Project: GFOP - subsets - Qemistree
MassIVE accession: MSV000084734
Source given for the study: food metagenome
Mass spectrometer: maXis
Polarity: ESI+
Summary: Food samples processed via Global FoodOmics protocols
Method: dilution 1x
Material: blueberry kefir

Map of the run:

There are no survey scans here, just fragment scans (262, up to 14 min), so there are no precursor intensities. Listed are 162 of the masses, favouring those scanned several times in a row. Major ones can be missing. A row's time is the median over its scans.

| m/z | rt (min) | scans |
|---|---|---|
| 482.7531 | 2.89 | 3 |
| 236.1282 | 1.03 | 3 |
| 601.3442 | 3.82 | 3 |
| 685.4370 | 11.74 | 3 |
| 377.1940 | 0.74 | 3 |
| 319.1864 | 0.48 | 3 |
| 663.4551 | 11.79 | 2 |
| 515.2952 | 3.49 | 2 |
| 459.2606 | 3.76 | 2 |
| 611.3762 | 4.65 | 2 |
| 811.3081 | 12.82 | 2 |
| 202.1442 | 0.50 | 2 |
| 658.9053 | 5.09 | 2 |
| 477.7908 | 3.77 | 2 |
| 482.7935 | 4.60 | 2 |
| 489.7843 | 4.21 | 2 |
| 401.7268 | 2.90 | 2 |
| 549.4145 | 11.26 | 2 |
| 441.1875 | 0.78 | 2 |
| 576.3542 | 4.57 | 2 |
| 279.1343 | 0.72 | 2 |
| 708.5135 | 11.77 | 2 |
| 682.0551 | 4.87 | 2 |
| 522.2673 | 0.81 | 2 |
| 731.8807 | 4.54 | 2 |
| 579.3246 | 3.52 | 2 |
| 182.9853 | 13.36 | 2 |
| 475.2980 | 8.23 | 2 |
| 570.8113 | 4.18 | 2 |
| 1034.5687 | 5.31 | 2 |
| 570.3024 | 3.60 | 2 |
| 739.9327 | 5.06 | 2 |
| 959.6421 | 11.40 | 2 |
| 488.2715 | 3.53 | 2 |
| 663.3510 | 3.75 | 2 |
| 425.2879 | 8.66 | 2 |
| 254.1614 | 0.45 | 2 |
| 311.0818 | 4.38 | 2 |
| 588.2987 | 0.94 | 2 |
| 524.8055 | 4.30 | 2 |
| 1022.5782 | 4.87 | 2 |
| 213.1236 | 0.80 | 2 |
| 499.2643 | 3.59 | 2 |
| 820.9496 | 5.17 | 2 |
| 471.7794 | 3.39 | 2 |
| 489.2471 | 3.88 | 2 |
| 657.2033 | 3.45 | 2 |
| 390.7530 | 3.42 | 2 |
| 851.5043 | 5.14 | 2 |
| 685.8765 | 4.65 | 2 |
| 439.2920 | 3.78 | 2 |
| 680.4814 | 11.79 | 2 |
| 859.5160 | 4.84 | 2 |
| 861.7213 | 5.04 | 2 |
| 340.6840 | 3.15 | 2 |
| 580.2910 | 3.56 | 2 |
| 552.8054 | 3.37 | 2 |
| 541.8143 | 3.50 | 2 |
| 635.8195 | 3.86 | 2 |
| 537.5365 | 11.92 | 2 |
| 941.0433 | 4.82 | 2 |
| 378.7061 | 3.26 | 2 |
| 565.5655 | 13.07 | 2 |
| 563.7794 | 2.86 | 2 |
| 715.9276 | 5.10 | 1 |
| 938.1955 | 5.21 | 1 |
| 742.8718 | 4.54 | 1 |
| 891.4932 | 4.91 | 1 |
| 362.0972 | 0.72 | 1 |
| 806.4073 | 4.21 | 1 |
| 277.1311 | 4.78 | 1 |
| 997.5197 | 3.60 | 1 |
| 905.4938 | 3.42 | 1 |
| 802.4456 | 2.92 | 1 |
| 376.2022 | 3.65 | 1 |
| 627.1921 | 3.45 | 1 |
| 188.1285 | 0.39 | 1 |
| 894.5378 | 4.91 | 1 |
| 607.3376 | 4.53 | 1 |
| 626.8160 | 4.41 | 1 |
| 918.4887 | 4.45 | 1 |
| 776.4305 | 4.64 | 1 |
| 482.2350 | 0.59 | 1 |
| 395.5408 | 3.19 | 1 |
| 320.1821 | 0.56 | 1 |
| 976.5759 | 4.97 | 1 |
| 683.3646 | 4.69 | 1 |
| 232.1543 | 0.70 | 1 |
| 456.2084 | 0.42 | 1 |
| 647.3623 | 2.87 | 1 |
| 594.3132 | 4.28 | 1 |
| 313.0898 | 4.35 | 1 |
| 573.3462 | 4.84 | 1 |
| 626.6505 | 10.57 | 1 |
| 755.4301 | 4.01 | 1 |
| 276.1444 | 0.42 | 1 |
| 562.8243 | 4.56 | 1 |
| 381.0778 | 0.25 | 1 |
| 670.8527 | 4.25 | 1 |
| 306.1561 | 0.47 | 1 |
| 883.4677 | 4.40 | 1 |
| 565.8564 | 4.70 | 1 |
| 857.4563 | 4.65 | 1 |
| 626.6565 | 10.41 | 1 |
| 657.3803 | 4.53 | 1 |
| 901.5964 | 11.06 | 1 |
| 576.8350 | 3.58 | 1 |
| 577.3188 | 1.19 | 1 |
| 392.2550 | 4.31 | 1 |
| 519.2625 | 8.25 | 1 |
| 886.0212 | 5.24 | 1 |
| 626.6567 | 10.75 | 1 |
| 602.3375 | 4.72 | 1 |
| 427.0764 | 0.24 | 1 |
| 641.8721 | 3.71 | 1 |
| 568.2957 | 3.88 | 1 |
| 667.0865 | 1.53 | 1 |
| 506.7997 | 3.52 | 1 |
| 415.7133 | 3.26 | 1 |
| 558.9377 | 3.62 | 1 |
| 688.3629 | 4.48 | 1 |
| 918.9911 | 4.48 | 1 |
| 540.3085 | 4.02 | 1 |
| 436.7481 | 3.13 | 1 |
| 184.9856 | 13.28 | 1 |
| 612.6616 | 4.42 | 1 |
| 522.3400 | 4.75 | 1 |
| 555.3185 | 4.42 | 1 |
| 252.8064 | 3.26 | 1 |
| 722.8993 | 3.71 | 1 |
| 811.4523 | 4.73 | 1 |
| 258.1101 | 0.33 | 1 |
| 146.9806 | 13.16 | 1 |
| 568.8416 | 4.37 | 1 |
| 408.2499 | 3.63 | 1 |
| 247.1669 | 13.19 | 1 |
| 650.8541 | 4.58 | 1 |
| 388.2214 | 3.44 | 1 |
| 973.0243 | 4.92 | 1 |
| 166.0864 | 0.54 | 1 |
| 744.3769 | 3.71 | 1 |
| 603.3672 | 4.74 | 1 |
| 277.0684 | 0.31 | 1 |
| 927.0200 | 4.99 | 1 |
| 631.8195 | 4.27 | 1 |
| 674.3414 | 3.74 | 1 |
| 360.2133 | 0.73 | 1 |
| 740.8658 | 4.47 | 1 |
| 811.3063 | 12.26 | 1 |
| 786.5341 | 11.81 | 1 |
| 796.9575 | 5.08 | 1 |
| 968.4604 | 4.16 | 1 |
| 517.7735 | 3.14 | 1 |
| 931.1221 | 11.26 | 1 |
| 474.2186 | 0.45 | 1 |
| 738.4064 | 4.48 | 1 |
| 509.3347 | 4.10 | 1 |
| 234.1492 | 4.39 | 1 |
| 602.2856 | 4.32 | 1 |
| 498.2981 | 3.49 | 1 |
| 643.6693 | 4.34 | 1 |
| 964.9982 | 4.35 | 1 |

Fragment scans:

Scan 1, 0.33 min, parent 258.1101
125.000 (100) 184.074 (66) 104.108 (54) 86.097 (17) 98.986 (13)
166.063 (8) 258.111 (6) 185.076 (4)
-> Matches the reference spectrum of Glycero-3-phosphocholine. Formula C8H20NO6P, ion [M+H]+, structure O=P([O-])(OCC[N+](C)(C)C)OCC(O)CO.
Fragment ions:
86.097 C5H12N+ loss of C3H9O6P
104.108 C5H14NO+ choline
125.000 C2H6O4P+ loss of C6H15NO2
166.063 C5H13NO3P+ (*P(=O)([O-])OCC[N+](C)(C)C)
184.074 C5H15NO4P+ phosphocholine head group
258.111 C8H21NO6P+ precursor

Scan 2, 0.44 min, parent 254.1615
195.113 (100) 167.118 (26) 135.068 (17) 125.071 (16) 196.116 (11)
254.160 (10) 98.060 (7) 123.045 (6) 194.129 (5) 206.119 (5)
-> Tentatively Verpacamide A, NC(N)=NCCCC1NC(=O)C2CCCN2C1=O or a related isomer (C11H19N5O2, [M+H]+).
Fragment ions:
98.060 C5H8NO+ loss of C6H12N4O
123.045 C7H7O2+ loss of C4H13N5
125.071 C6H9N2O+ loss of C5H11N3O
135.068 C8H9NO+•
167.118 C9H15N2O+ loss of C2H5N3O
194.129 C10H16N3O+ loss of CH4N2O
195.113 C10H15N2O2+ loss of CH5N3
254.160 C11H20N5O2+ precursor

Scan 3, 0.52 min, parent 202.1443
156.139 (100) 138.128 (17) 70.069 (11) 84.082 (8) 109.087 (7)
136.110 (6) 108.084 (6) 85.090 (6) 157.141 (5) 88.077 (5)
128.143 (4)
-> C10H20NO3+; most likely C10H19NO3 as [M+H]+. No structure assigned.
Chance of each structure for C10H19NO3 [M+H]+:
CC(=O)C(C)NC(CC(C)C)C(=O)O (in silico) 0.08
CCC(C)C(NC(C)C(C)=O)C(=O)O (in silico) 0.07
other 0.85
Fragment ions:
128.143 C8H18N+ loss of C2H2O3
138.128 C9H16N+ loss of CH2O2 + H2O
156.139 C9H18NO+ loss of CH2O2

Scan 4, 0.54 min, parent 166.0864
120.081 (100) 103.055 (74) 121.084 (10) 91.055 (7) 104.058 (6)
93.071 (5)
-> [M+H]+ of Phenylalanine (C9H11NO2); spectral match. NC(Cc1ccccc1)C(=O)O. (Organic acids and derivatives / Carboxylic acids and derivatives).
Fragment ions:
91.055 C7H7+ benzyl/tropylium
93.071 C7H9+ (*Cc1ccccc1)
103.055 C8H7+ loss of CH5NO2
120.081 C8H10N+ phenylalanine immonium

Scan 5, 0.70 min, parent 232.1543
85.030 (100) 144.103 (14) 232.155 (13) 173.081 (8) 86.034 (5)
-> acylcarnitine; CAR 4:0; C11H21NO4; [M+H]+.
Fragment ions:
144.103 C7H14NO2+ loss of C4H8O2
173.081 C8H13O4+ loss of C3H9N
232.155 C11H22NO4+ precursor

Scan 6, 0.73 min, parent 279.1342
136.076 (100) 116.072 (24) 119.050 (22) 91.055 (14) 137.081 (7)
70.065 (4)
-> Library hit: tyrosyl-proline; C14H18N2O4; [M+H]+; NC(Cc1ccc(O)cc1)C(=O)N1CCCC1C(=O)O. (Organic acids and derivatives > Carboxylic acids and derivatives).
Fragment ions:
70.065 C4H8N+ pyrrolinium (proline/pyrrolidine immonium)
91.055 C7H7+ benzyl/tropylium
119.050 C8H7O+ loss of C6H12N2O3
136.076 C8H10NO+ tyrosine immonium

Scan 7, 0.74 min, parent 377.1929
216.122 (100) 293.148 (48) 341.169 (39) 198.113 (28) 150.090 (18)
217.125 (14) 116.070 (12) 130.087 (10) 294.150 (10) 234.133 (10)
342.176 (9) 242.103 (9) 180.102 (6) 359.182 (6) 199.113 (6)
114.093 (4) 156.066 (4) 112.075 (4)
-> C16H29N2O8+; most likely C16H28N2O8 as [M+H]+. No structure assigned. Likely class: Carboxylic acids and derivatives.
Chance of each structure for C16H28N2O8 [M+H]+:
CC(C)C(NCC(=O)C(O)C(O)C(O)CO)C(=O)N1CCCC1C(=O)O (in silico) 0.14
other 0.86
Fragment ions:
112.075 C6H10NO+
116.070 C5H10NO2+
130.087 C6H12NO2+
156.066 C7H10NO3+
180.102 C10H14NO2+ loss of C6H15NO6
198.113 C10H16NO3+ loss of C6H13NO5
199.113 C14H15O+
216.122 C10H18NO4+ loss of C6H11NO4
234.133 C10H20NO5+ loss of C6H9NO3
242.103 C11H16NO5+ loss of C5H13NO3
293.148 C15H21N2O4+
341.169 C16H25N2O6+ loss of 2 H2O
359.182 C16H27N2O7+ loss of H2O

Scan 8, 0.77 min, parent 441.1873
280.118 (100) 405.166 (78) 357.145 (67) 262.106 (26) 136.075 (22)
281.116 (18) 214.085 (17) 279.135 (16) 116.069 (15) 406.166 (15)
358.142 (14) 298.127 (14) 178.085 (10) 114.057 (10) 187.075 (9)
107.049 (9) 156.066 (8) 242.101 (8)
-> C20H29N2O9+; most likely C20H28N2O9 as [M+H]+. No structure assigned. Likely class: Carboxylic acids and derivatives.
Chance of each structure for C20H28N2O9 [M+H]+:
O=C(CNC(Cc1ccc(O)cc1)C(=O)N1CCCC1C(=O)O)C(O)C(O)C(O)CO (in silico) 0.07
O=C(O)C1CCCN1C(=O)C(Cc1ccc(O)cc1)NCC1(O)OC(CO)C(O)C1O (in silico) 0.06
other 0.87
Fragment ions:
107.049 C7H7O+
136.075 C8H10NO+
156.066 C7H10NO3+
187.075 C12H11O2+
214.085 C13H12NO2+
242.101 C11H16NO5+ loss of C9H13NO4
262.106 C14H16NO4+ loss of C6H13NO5
279.135 C14H19N2O4+ loss of C6H10O5
280.118 C14H18NO5+ loss of C6H11NO4
281.116 C18H17O3+
298.127 C14H20NO6+ loss of C6H9NO3
357.145 C19H21N2O5+
405.166 C20H25N2O7+ loss of 2 H2O

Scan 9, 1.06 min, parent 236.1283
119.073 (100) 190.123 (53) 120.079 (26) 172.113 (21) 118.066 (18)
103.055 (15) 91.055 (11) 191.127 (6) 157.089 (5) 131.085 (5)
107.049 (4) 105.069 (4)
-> C13H18NO3+; most likely C13H17NO3 as [M+H]+. No structure assigned. Likely class: Carboxylic acids and derivatives.
Chance of each structure for C13H17NO3 [M+H]+:
CC(=O)C(C)NC(Cc1ccccc1)C(=O)O (in silico) 0.19
other 0.81
Fragment ions:
103.055 C8H7+ loss of C5H11NO3
105.069 C8H9+ loss of C5H9NO3
107.049 C7H7O+ loss of C6H11NO2
118.066 C8H8N+ loss of C5H10O3
119.073 C8H9N+•
131.085 C10H11+ loss of C3H7NO3
172.113 C12H14N+ loss of CH2O2 + H2O
190.123 C12H16NO+ loss of CH2O2

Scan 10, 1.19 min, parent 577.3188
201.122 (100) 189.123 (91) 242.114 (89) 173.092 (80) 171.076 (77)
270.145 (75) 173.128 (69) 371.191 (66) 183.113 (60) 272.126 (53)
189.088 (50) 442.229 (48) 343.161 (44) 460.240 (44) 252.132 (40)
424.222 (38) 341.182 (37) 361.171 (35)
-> Likely CC(NC(=O)C(NC(=O)C(CO)NC(=O)C(NC(=O)C(N)C(C)C)C(C)O)C(C)O)C(=O)NC(C(=O)O)C(C)C or a close isomer (C24H44N6O10, [M+H]+). Likely class: Carboxylic acids and derivatives.
Fragment ions:
171.076 C7H11N2O3+
173.092 C7H13N2O3+
173.128 C8H17N2O2+
183.113 C9H15N2O2+
189.123 C8H17N2O3+
242.114 C10H16N3O4+
270.145 C12H20N3O4+
361.171 C14H25N4O7+
424.222 C21H32N2O7+•
442.229 C19H32N5O7+ loss of C5H13NO3
460.240 C19H34N5O8+ loss of C5H11NO2

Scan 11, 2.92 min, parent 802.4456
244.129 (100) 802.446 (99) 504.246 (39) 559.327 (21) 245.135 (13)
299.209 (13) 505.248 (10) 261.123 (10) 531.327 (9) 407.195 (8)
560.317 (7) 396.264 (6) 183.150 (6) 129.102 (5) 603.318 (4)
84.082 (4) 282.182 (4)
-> Tentatively CC(NC(=O)C(N)CCCCN)C(=O)NC(C(=O)N1CCCC1C(=O)NC(Cc1ccc(O)cc1)C(=O)N1CCCC1C(=O)NC(CCC(N)=O)C(=O)O)C(C)C or a related isomer (C38H59N9O10, [M+H]+). Likely class: Carboxylic acids and derivatives.
Fragment ions:
84.082 C5H10N+
129.102 C6H13N2O+
183.150 C10H19N2O+
261.123 C14H17N2O3+
282.182 C14H24N3O3+
299.209 C14H27N4O3+
802.446 C38H60N9O10+ precursor

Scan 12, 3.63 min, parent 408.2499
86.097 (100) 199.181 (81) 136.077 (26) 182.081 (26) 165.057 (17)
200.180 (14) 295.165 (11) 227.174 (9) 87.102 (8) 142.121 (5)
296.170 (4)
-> Tentatively Ile-Ile-Tyr, CCC(C)C(N)C(=O)NC(C(=O)NC(Cc1ccc(O)cc1)C(=O)O)C(C)CC or a related isomer (C21H33N3O5, [M+H]+). Likely class: Polypeptides.
Chance of each structure for C21H33N3O5 [M+H]+:
Ile-Ile-Tyr, CCC(C)C(N)C(=O)NC(C(=O)NC(Cc1ccc(O)cc1)C(=O)O)C(C)CC 0.14
Ile-Leu-Tyr, CCC(C)C(N)C(=O)NC(CC(C)C)C(=O)NC(Cc1ccc(O)cc1)C(=O)O 0.08
Leu-Leu-Tyr, CC(C)CC(N)C(=O)NC(CC(C)C)C(=O)NC(Cc1ccc(O)cc1)C(=O)O 0.06
Leu-Ile-Tyr, CCC(C)C(NC(=O)C(N)CC(C)C)C(=O)NC(Cc1ccc(O)cc1)C(=O)O 0.06
other 0.66
Fragment ions:
86.097 C5H12N+
136.077 C8H10NO+
165.057 C12H7N+•
182.081 C9H12NO3+
199.181 C11H23N2O+
227.174 C12H23N2O2+ loss of C9H11NO3
295.165 C15H23N2O4+ loss of C6H11NO

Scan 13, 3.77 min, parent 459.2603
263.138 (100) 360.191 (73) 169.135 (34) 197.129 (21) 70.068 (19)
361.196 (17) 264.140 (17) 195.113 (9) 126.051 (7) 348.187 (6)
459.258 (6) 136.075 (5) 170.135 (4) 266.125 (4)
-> C24H35N4O5+; most likely C24H34N4O5 as [M+H]+. No structure assigned.
Chance of each structure for C24H34N4O5 [M+H]+:
CC(C)C(N)C(=O)N1CCCC1C(=O)N1CCCC1C(=O)NC(Cc1ccccc1)C(=O)O (in silico) 0.23
other 0.77
Fragment ions:
169.135 C9H17N2O+
195.113 C10H15N2O2+
197.129 C10H17N2O2+
263.138 C14H19N2O3+ loss of C10H16N2O2
360.191 C19H26N3O4+ loss of C5H9NO
459.258 C24H35N4O5+ precursor

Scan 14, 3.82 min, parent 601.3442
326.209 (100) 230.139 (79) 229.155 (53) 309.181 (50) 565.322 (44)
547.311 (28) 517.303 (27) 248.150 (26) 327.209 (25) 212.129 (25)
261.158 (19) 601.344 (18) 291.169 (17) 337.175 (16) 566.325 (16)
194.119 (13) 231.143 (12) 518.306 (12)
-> C28H49N4O10+; most likely C28H48N4O10 as [M+H]+. No structure assigned. Likely class: Polypeptides.
Fragment ions:
212.129 C11H18NO3+
229.155 C11H21N2O3+
230.139 C11H20NO4+
248.150 C11H22NO5+
261.158 C15H21N2O2+
291.169 C16H23N2O3+
309.181 C16H25N2O4+
326.209 C16H28N3O4+
337.175 C17H25N2O5+
547.311 C28H43N4O7+ loss of 3 H2O
565.322 C28H45N4O8+ loss of 2 H2O
601.344 C28H49N4O10+ precursor

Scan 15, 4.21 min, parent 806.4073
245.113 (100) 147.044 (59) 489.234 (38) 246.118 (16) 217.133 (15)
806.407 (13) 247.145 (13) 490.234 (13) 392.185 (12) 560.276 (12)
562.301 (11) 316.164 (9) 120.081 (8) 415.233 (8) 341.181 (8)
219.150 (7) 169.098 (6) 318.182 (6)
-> Tentatively CC(NC(=O)C(NC(=O)C(N)Cc1ccccc1)C(C)C)C(=O)N1CCCC1C(=O)NC(Cc1ccccc1)C(=O)N1CCCC1C(=O)NC(CCC(=O)O)C(=O)O or a related isomer (C41H55N7O10, [M+H]+). Likely class: Carboxylic acids and derivatives.
Fragment ions:
120.081 C8H10N+
147.044 C9H7O2+
169.098 C8H13N2O2+
217.133 C13H17N2O+
219.150 C13H19N2O+
247.145 C14H19N2O2+
318.182 C17H24N3O3+
489.234 C24H33N4O7+
490.234 C28H32N3O5+
560.276 C32H38N3O6+
806.407 C41H56N7O10+ precursor

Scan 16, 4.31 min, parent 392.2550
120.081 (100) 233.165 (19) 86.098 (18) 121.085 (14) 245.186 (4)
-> Tentatively Phe-Leu-Ile, CCC(C)C(NC(=O)C(CC(C)C)NC(=O)C(N)Cc1ccccc1)C(=O)O or a related isomer (C21H33N3O4, [M+H]+).
Fragment ions:
120.081 C8H10N+
233.165 C14H21N2O+ loss of C7H13NO3
245.186 C12H25N2O3+ loss of C9H9NO

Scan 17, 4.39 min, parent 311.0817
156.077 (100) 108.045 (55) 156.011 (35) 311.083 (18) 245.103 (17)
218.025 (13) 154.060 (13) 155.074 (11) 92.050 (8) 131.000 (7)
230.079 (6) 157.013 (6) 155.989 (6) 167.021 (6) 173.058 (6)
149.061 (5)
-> Putatively Sulfadimethoxine (C12H14N4O4S, [M+H]+): COc1cc(NS(=O)(=O)c2ccc(N)cc2)nc(OC)n1 Alternative with the same formula: Sulfadoxine (COc1ncnc(NS(=O)(=O)c2ccc(N)cc2)c1OC). Class: Benzenoids / Benzene and substituted derivatives.
Fragment ions:
92.050 C6H6N+
108.045 C6H6NO+
155.074 C11H9N+•
156.011 C6H6NO2S+ loss of C6H9N3O2
156.077 C6H10N3O2+ loss of C6H5NO2S
218.025 C9H6N4OS+•
245.103 C12H13N4O2+ loss of H2O2S
311.083 C12H15N4O4S+ precursor

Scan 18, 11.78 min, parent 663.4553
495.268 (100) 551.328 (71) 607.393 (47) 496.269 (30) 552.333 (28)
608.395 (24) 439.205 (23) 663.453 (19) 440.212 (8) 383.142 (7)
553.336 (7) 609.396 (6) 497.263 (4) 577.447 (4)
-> Neutral formula C42H63O4P ([M+H]+); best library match Tris(2,4-di-tert-butylphenyl)phosphate, SMILES CC(C)(C)c1ccc(OP(=O)(Oc2ccc(C(C)(C)C)cc2C(C)(C)C)Oc2ccc(C(C)(C)C)cc2C(C)(C)C)c(C(C)(C)C)c1.
Fragment ions:
383.142 C22H24O4P+
439.205 C26H32O4P+
495.268 C30H40O4P+ loss of C12H24
551.328 C34H48O4P+ loss of C8H16
607.393 C38H56O4P+ loss of C4H8
608.395 C38H57O4P+•
663.453 C42H64O4P+ precursor

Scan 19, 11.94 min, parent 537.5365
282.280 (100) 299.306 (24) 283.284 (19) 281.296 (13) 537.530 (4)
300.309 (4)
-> Tentatively N-[2-(hexadecanoylamino)ethyl]hexadecanamide, CCCCCCCCCCCCCCCC(=O)NCCNC(=O)CCCCCCCCCCCCCCC or a related isomer (C34H68N2O2, [M+H]+). Likely class: Fatty Acyls.
Fragment ions:
281.296 C18H37N2+
282.280 C18H36NO+
299.306 C18H39N2O+
537.530 C34H69N2O2+ precursor

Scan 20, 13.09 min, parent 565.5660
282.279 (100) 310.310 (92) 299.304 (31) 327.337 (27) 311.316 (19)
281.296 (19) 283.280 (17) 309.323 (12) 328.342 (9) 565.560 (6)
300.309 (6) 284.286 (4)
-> Tentatively N-[2-(hexadecanoylamino)ethyl]octadecanamide, CCCCCCCCCCCCCCCCCC(=O)NCCNC(=O)CCCCCCCCCCCCCCC or a related isomer (C36H72N2O2, [M+H]+). Likely class: Fatty Acyls.
Fragment ions:
281.296 C18H37N2+
282.279 C18H36NO+
299.304 C18H39N2O+
310.310 C20H40NO+
327.337 C20H43N2O+
565.560 C36H73N2O2+ precursor

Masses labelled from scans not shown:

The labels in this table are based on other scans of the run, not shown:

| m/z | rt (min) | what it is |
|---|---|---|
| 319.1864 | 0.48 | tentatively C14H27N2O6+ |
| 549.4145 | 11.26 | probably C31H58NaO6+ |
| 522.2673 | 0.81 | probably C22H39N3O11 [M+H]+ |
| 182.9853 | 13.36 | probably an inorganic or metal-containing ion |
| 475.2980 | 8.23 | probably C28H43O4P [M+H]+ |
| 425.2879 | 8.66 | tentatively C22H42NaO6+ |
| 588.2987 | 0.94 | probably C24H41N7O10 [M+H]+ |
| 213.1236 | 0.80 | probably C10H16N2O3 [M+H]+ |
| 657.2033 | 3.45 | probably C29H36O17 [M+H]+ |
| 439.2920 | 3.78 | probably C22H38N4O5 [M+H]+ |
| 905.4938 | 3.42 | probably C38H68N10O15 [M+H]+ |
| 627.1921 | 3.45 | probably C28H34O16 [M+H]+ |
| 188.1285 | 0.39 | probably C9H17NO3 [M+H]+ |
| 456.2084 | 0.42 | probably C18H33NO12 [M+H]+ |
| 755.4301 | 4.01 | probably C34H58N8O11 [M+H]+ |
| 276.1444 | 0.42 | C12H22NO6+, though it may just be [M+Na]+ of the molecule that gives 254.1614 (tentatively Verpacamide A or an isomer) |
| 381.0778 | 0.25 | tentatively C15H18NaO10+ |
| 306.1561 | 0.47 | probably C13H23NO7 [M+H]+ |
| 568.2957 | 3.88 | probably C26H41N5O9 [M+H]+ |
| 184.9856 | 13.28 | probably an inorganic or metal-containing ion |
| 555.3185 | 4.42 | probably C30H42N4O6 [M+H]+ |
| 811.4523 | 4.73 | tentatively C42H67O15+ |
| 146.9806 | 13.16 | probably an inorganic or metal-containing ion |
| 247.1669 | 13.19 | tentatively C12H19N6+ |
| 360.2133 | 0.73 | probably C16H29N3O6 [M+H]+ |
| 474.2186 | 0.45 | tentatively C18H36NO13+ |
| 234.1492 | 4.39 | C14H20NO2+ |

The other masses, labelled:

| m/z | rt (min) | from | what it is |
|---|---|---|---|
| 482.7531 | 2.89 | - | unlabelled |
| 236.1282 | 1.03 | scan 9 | probably C13H17NO3 [M+H]+ |
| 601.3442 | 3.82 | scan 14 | probably C28H48N4O10 [M+H]+ |
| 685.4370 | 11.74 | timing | probably [M+Na]+ of the molecule that gives 663.4551 (putatively Tris(2,4-di-tert-butylphenyl)phosphate), usually a lab contaminant |
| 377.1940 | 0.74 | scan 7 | probably C16H28N2O8 [M+H]+ |
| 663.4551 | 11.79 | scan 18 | putatively Tris(2,4-di-tert-butylphenyl)phosphate, C42H63O4P [M+H]+, usually a lab contaminant |
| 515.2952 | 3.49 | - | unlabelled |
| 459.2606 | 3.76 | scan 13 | probably C24H34N4O5 [M+H]+ |
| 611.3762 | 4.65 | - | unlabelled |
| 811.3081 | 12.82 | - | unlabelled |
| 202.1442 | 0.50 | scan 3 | probably C10H19NO3 [M+H]+ |
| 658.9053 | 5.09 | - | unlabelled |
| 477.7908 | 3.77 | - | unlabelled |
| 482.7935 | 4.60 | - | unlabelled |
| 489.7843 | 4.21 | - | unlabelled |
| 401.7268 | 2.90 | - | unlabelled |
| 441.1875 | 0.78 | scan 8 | probably C20H28N2O9 [M+H]+ |
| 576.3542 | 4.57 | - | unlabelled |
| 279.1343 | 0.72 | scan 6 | putatively tyrosyl-proline, C14H18N2O4 [M+H]+ |
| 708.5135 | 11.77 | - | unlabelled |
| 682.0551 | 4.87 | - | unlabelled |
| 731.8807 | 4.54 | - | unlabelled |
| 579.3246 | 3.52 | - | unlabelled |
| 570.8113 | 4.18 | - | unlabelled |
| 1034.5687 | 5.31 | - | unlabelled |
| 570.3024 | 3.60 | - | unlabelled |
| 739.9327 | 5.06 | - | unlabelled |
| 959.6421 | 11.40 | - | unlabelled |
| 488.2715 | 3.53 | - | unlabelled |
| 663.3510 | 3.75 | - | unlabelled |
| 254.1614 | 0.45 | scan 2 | tentatively Verpacamide A or an isomer, C11H19N5O2 [M+H]+ |
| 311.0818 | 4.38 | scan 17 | putatively Sulfadimethoxine or an isomer, C12H14N4O4S [M+H]+, often an added standard |
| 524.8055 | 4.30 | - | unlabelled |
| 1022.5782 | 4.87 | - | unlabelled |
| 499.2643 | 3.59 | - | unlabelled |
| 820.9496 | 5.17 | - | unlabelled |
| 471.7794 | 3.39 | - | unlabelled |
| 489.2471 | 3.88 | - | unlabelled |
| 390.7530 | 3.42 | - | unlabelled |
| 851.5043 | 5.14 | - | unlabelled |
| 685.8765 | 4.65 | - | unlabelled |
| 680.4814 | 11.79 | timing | probably [M+NH4]+ of the molecule that gives 663.4551 (putatively Tris(2,4-di-tert-butylphenyl)phosphate), usually a lab contaminant |
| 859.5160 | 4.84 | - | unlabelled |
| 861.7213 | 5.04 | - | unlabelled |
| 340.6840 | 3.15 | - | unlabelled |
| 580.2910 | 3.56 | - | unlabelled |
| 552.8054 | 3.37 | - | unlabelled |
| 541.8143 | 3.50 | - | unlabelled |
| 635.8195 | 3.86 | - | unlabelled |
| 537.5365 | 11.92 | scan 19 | tentatively N-[2-(hexadecanoylamino)ethyl]hexadecanamide or an isomer, C34H68N2O2 [M+H]+, usually a lab contaminant |
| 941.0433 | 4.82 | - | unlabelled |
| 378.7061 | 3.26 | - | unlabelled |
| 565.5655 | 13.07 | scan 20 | tentatively N-[2-(hexadecanoylamino)ethyl]octadecanamide or an isomer, C36H72N2O2 [M+H]+, usually a lab contaminant |
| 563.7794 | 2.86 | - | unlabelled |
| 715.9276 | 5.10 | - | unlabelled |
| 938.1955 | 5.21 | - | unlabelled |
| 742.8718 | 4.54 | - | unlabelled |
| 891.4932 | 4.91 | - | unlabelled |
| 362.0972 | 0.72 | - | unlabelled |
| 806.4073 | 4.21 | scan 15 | tentatively CC(NC(=O)C(NC(=O)C(N)Cc1ccccc1)C(C)C)C(=O)N1CCCC1C(=O)NC(Cc1ccccc1)C(=O)N1CCCC1C(=O)NC(CCC(=O)O)C(=O)O or an isomer, C41H55N7O10 [M+H]+ |
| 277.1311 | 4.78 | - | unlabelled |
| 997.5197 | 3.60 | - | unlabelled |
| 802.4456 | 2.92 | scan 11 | tentatively CC(NC(=O)C(N)CCCCN)C(=O)NC(C(=O)N1CCCC1C(=O)NC(Cc1ccc(O)cc1)C(=O)N1CCCC1C(=O)NC(CCC(N)=O)C(=O)O)C(C)C or an isomer, C38H59N9O10 [M+H]+ |
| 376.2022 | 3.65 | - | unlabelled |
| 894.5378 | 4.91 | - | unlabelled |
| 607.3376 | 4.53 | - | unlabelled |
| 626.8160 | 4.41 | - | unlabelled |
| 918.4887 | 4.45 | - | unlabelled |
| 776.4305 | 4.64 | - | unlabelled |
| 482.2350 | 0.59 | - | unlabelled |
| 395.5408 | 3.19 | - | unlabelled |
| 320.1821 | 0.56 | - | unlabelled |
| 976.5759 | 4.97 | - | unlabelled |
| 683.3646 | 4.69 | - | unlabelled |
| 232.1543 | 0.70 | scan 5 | CAR 4:0, C11H21NO4 [M+H]+ |
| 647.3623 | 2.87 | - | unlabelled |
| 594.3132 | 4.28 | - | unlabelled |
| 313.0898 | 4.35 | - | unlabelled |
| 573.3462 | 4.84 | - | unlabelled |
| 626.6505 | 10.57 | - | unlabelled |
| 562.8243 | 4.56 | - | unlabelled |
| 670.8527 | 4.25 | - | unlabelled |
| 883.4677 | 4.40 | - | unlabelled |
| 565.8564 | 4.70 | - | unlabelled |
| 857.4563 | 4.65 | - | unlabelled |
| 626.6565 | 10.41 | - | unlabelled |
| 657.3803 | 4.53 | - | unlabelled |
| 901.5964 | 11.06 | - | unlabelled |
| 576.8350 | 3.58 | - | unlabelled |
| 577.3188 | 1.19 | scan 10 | likely CC(NC(=O)C(NC(=O)C(CO)NC(=O)C(NC(=O)C(N)C(C)C)C(C)O)C(C)O)C(=O)NC(C(=O)O)C(C)C or an isomer, C24H44N6O10 [M+H]+ |
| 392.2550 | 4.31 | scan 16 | tentatively Phe-Leu-Ile or an isomer, C21H33N3O4 [M+H]+ |
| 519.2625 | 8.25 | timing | probably [M+2Na-H]+ of the molecule that gives 475.2980 (C28H43O4P) |
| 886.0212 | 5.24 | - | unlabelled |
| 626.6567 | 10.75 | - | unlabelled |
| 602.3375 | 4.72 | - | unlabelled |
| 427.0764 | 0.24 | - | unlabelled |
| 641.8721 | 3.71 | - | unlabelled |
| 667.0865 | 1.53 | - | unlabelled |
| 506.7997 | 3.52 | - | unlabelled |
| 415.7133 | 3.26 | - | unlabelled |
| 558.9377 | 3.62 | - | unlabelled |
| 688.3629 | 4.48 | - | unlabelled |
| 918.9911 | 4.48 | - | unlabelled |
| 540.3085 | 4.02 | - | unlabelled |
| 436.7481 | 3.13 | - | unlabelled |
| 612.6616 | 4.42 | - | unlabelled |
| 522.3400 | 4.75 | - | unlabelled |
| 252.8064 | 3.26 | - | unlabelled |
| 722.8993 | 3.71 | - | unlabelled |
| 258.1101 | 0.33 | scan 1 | putatively Glycero-3-phosphocholine, C8H20NO6P [M+H]+ |
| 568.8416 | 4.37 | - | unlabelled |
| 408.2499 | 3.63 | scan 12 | tentatively Ile-Ile-Tyr or an isomer, C21H33N3O5 [M+H]+ |
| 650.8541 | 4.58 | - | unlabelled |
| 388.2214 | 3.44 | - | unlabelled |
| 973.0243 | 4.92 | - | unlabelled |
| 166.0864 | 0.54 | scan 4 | putatively Phenylalanine, C9H11NO2 [M+H]+ |
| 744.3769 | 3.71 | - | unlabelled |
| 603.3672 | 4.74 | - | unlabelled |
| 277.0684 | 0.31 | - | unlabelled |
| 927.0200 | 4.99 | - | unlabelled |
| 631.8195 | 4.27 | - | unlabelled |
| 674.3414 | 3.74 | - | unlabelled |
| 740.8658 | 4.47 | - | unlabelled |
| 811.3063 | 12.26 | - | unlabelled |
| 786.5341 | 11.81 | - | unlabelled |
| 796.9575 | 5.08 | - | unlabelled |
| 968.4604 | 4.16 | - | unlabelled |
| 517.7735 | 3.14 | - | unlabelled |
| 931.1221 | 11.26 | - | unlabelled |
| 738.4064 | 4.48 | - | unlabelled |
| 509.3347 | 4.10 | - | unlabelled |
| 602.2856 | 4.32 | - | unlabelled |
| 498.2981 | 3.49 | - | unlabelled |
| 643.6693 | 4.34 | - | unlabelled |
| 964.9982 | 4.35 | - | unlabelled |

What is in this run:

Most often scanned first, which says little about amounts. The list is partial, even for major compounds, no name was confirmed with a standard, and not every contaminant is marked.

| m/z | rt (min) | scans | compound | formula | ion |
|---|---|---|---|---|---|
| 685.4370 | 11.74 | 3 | putatively Tris(2,4-di-tert-butylphenyl)phosphate, usually a lab contaminant | C42H63O4P | probably [M+Na]+ |
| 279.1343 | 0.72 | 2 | putatively tyrosyl-proline | C14H18N2O4 | [M+H]+ |
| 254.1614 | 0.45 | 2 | tentatively Verpacamide A or an isomer | C11H19N5O2 | [M+H]+ |
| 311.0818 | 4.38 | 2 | putatively Sulfadimethoxine or an isomer, often an added standard | C12H14N4O4S | [M+H]+ |
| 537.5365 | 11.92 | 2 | tentatively N-[2-(hexadecanoylamino)ethyl]hexadecanamide or an isomer, usually a lab contaminant | C34H68N2O2 | [M+H]+ |
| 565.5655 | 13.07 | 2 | tentatively N-[2-(hexadecanoylamino)ethyl]octadecanamide or an isomer, usually a lab contaminant | C36H72N2O2 | [M+H]+ |
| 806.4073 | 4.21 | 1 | tentatively CC(NC(=O)C(NC(=O)C(N)Cc1ccccc1)C(C)C)C(=O)N1CCCC1C(=O)NC(Cc1ccccc1)C(=O)N1CCCC1C(=O)NC(CCC(=O)O)C(=O)O or an isomer | C41H55N7O10 | [M+H]+ |
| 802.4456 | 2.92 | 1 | tentatively CC(NC(=O)C(N)CCCCN)C(=O)NC(C(=O)N1CCCC1C(=O)NC(Cc1ccc(O)cc1)C(=O)N1CCCC1C(=O)NC(CCC(N)=O)C(=O)O)C(C)C or an isomer | C38H59N9O10 | [M+H]+ |
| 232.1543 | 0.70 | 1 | CAR 4:0 | C11H21NO4 | [M+H]+ |
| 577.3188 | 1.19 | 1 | likely CC(NC(=O)C(NC(=O)C(CO)NC(=O)C(NC(=O)C(N)C(C)C)C(C)O)C(C)O)C(=O)NC(C(=O)O)C(C)C or an isomer | C24H44N6O10 | [M+H]+ |
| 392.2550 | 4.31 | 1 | tentatively Phe-Leu-Ile or an isomer | C21H33N3O4 | [M+H]+ |
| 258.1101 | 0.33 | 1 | putatively Glycero-3-phosphocholine | C8H20NO6P | [M+H]+ |
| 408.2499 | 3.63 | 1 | tentatively Ile-Ile-Tyr or an isomer | C21H33N3O5 | [M+H]+ |
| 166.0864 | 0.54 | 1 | putatively Phenylalanine | C9H11NO2 | [M+H]+ |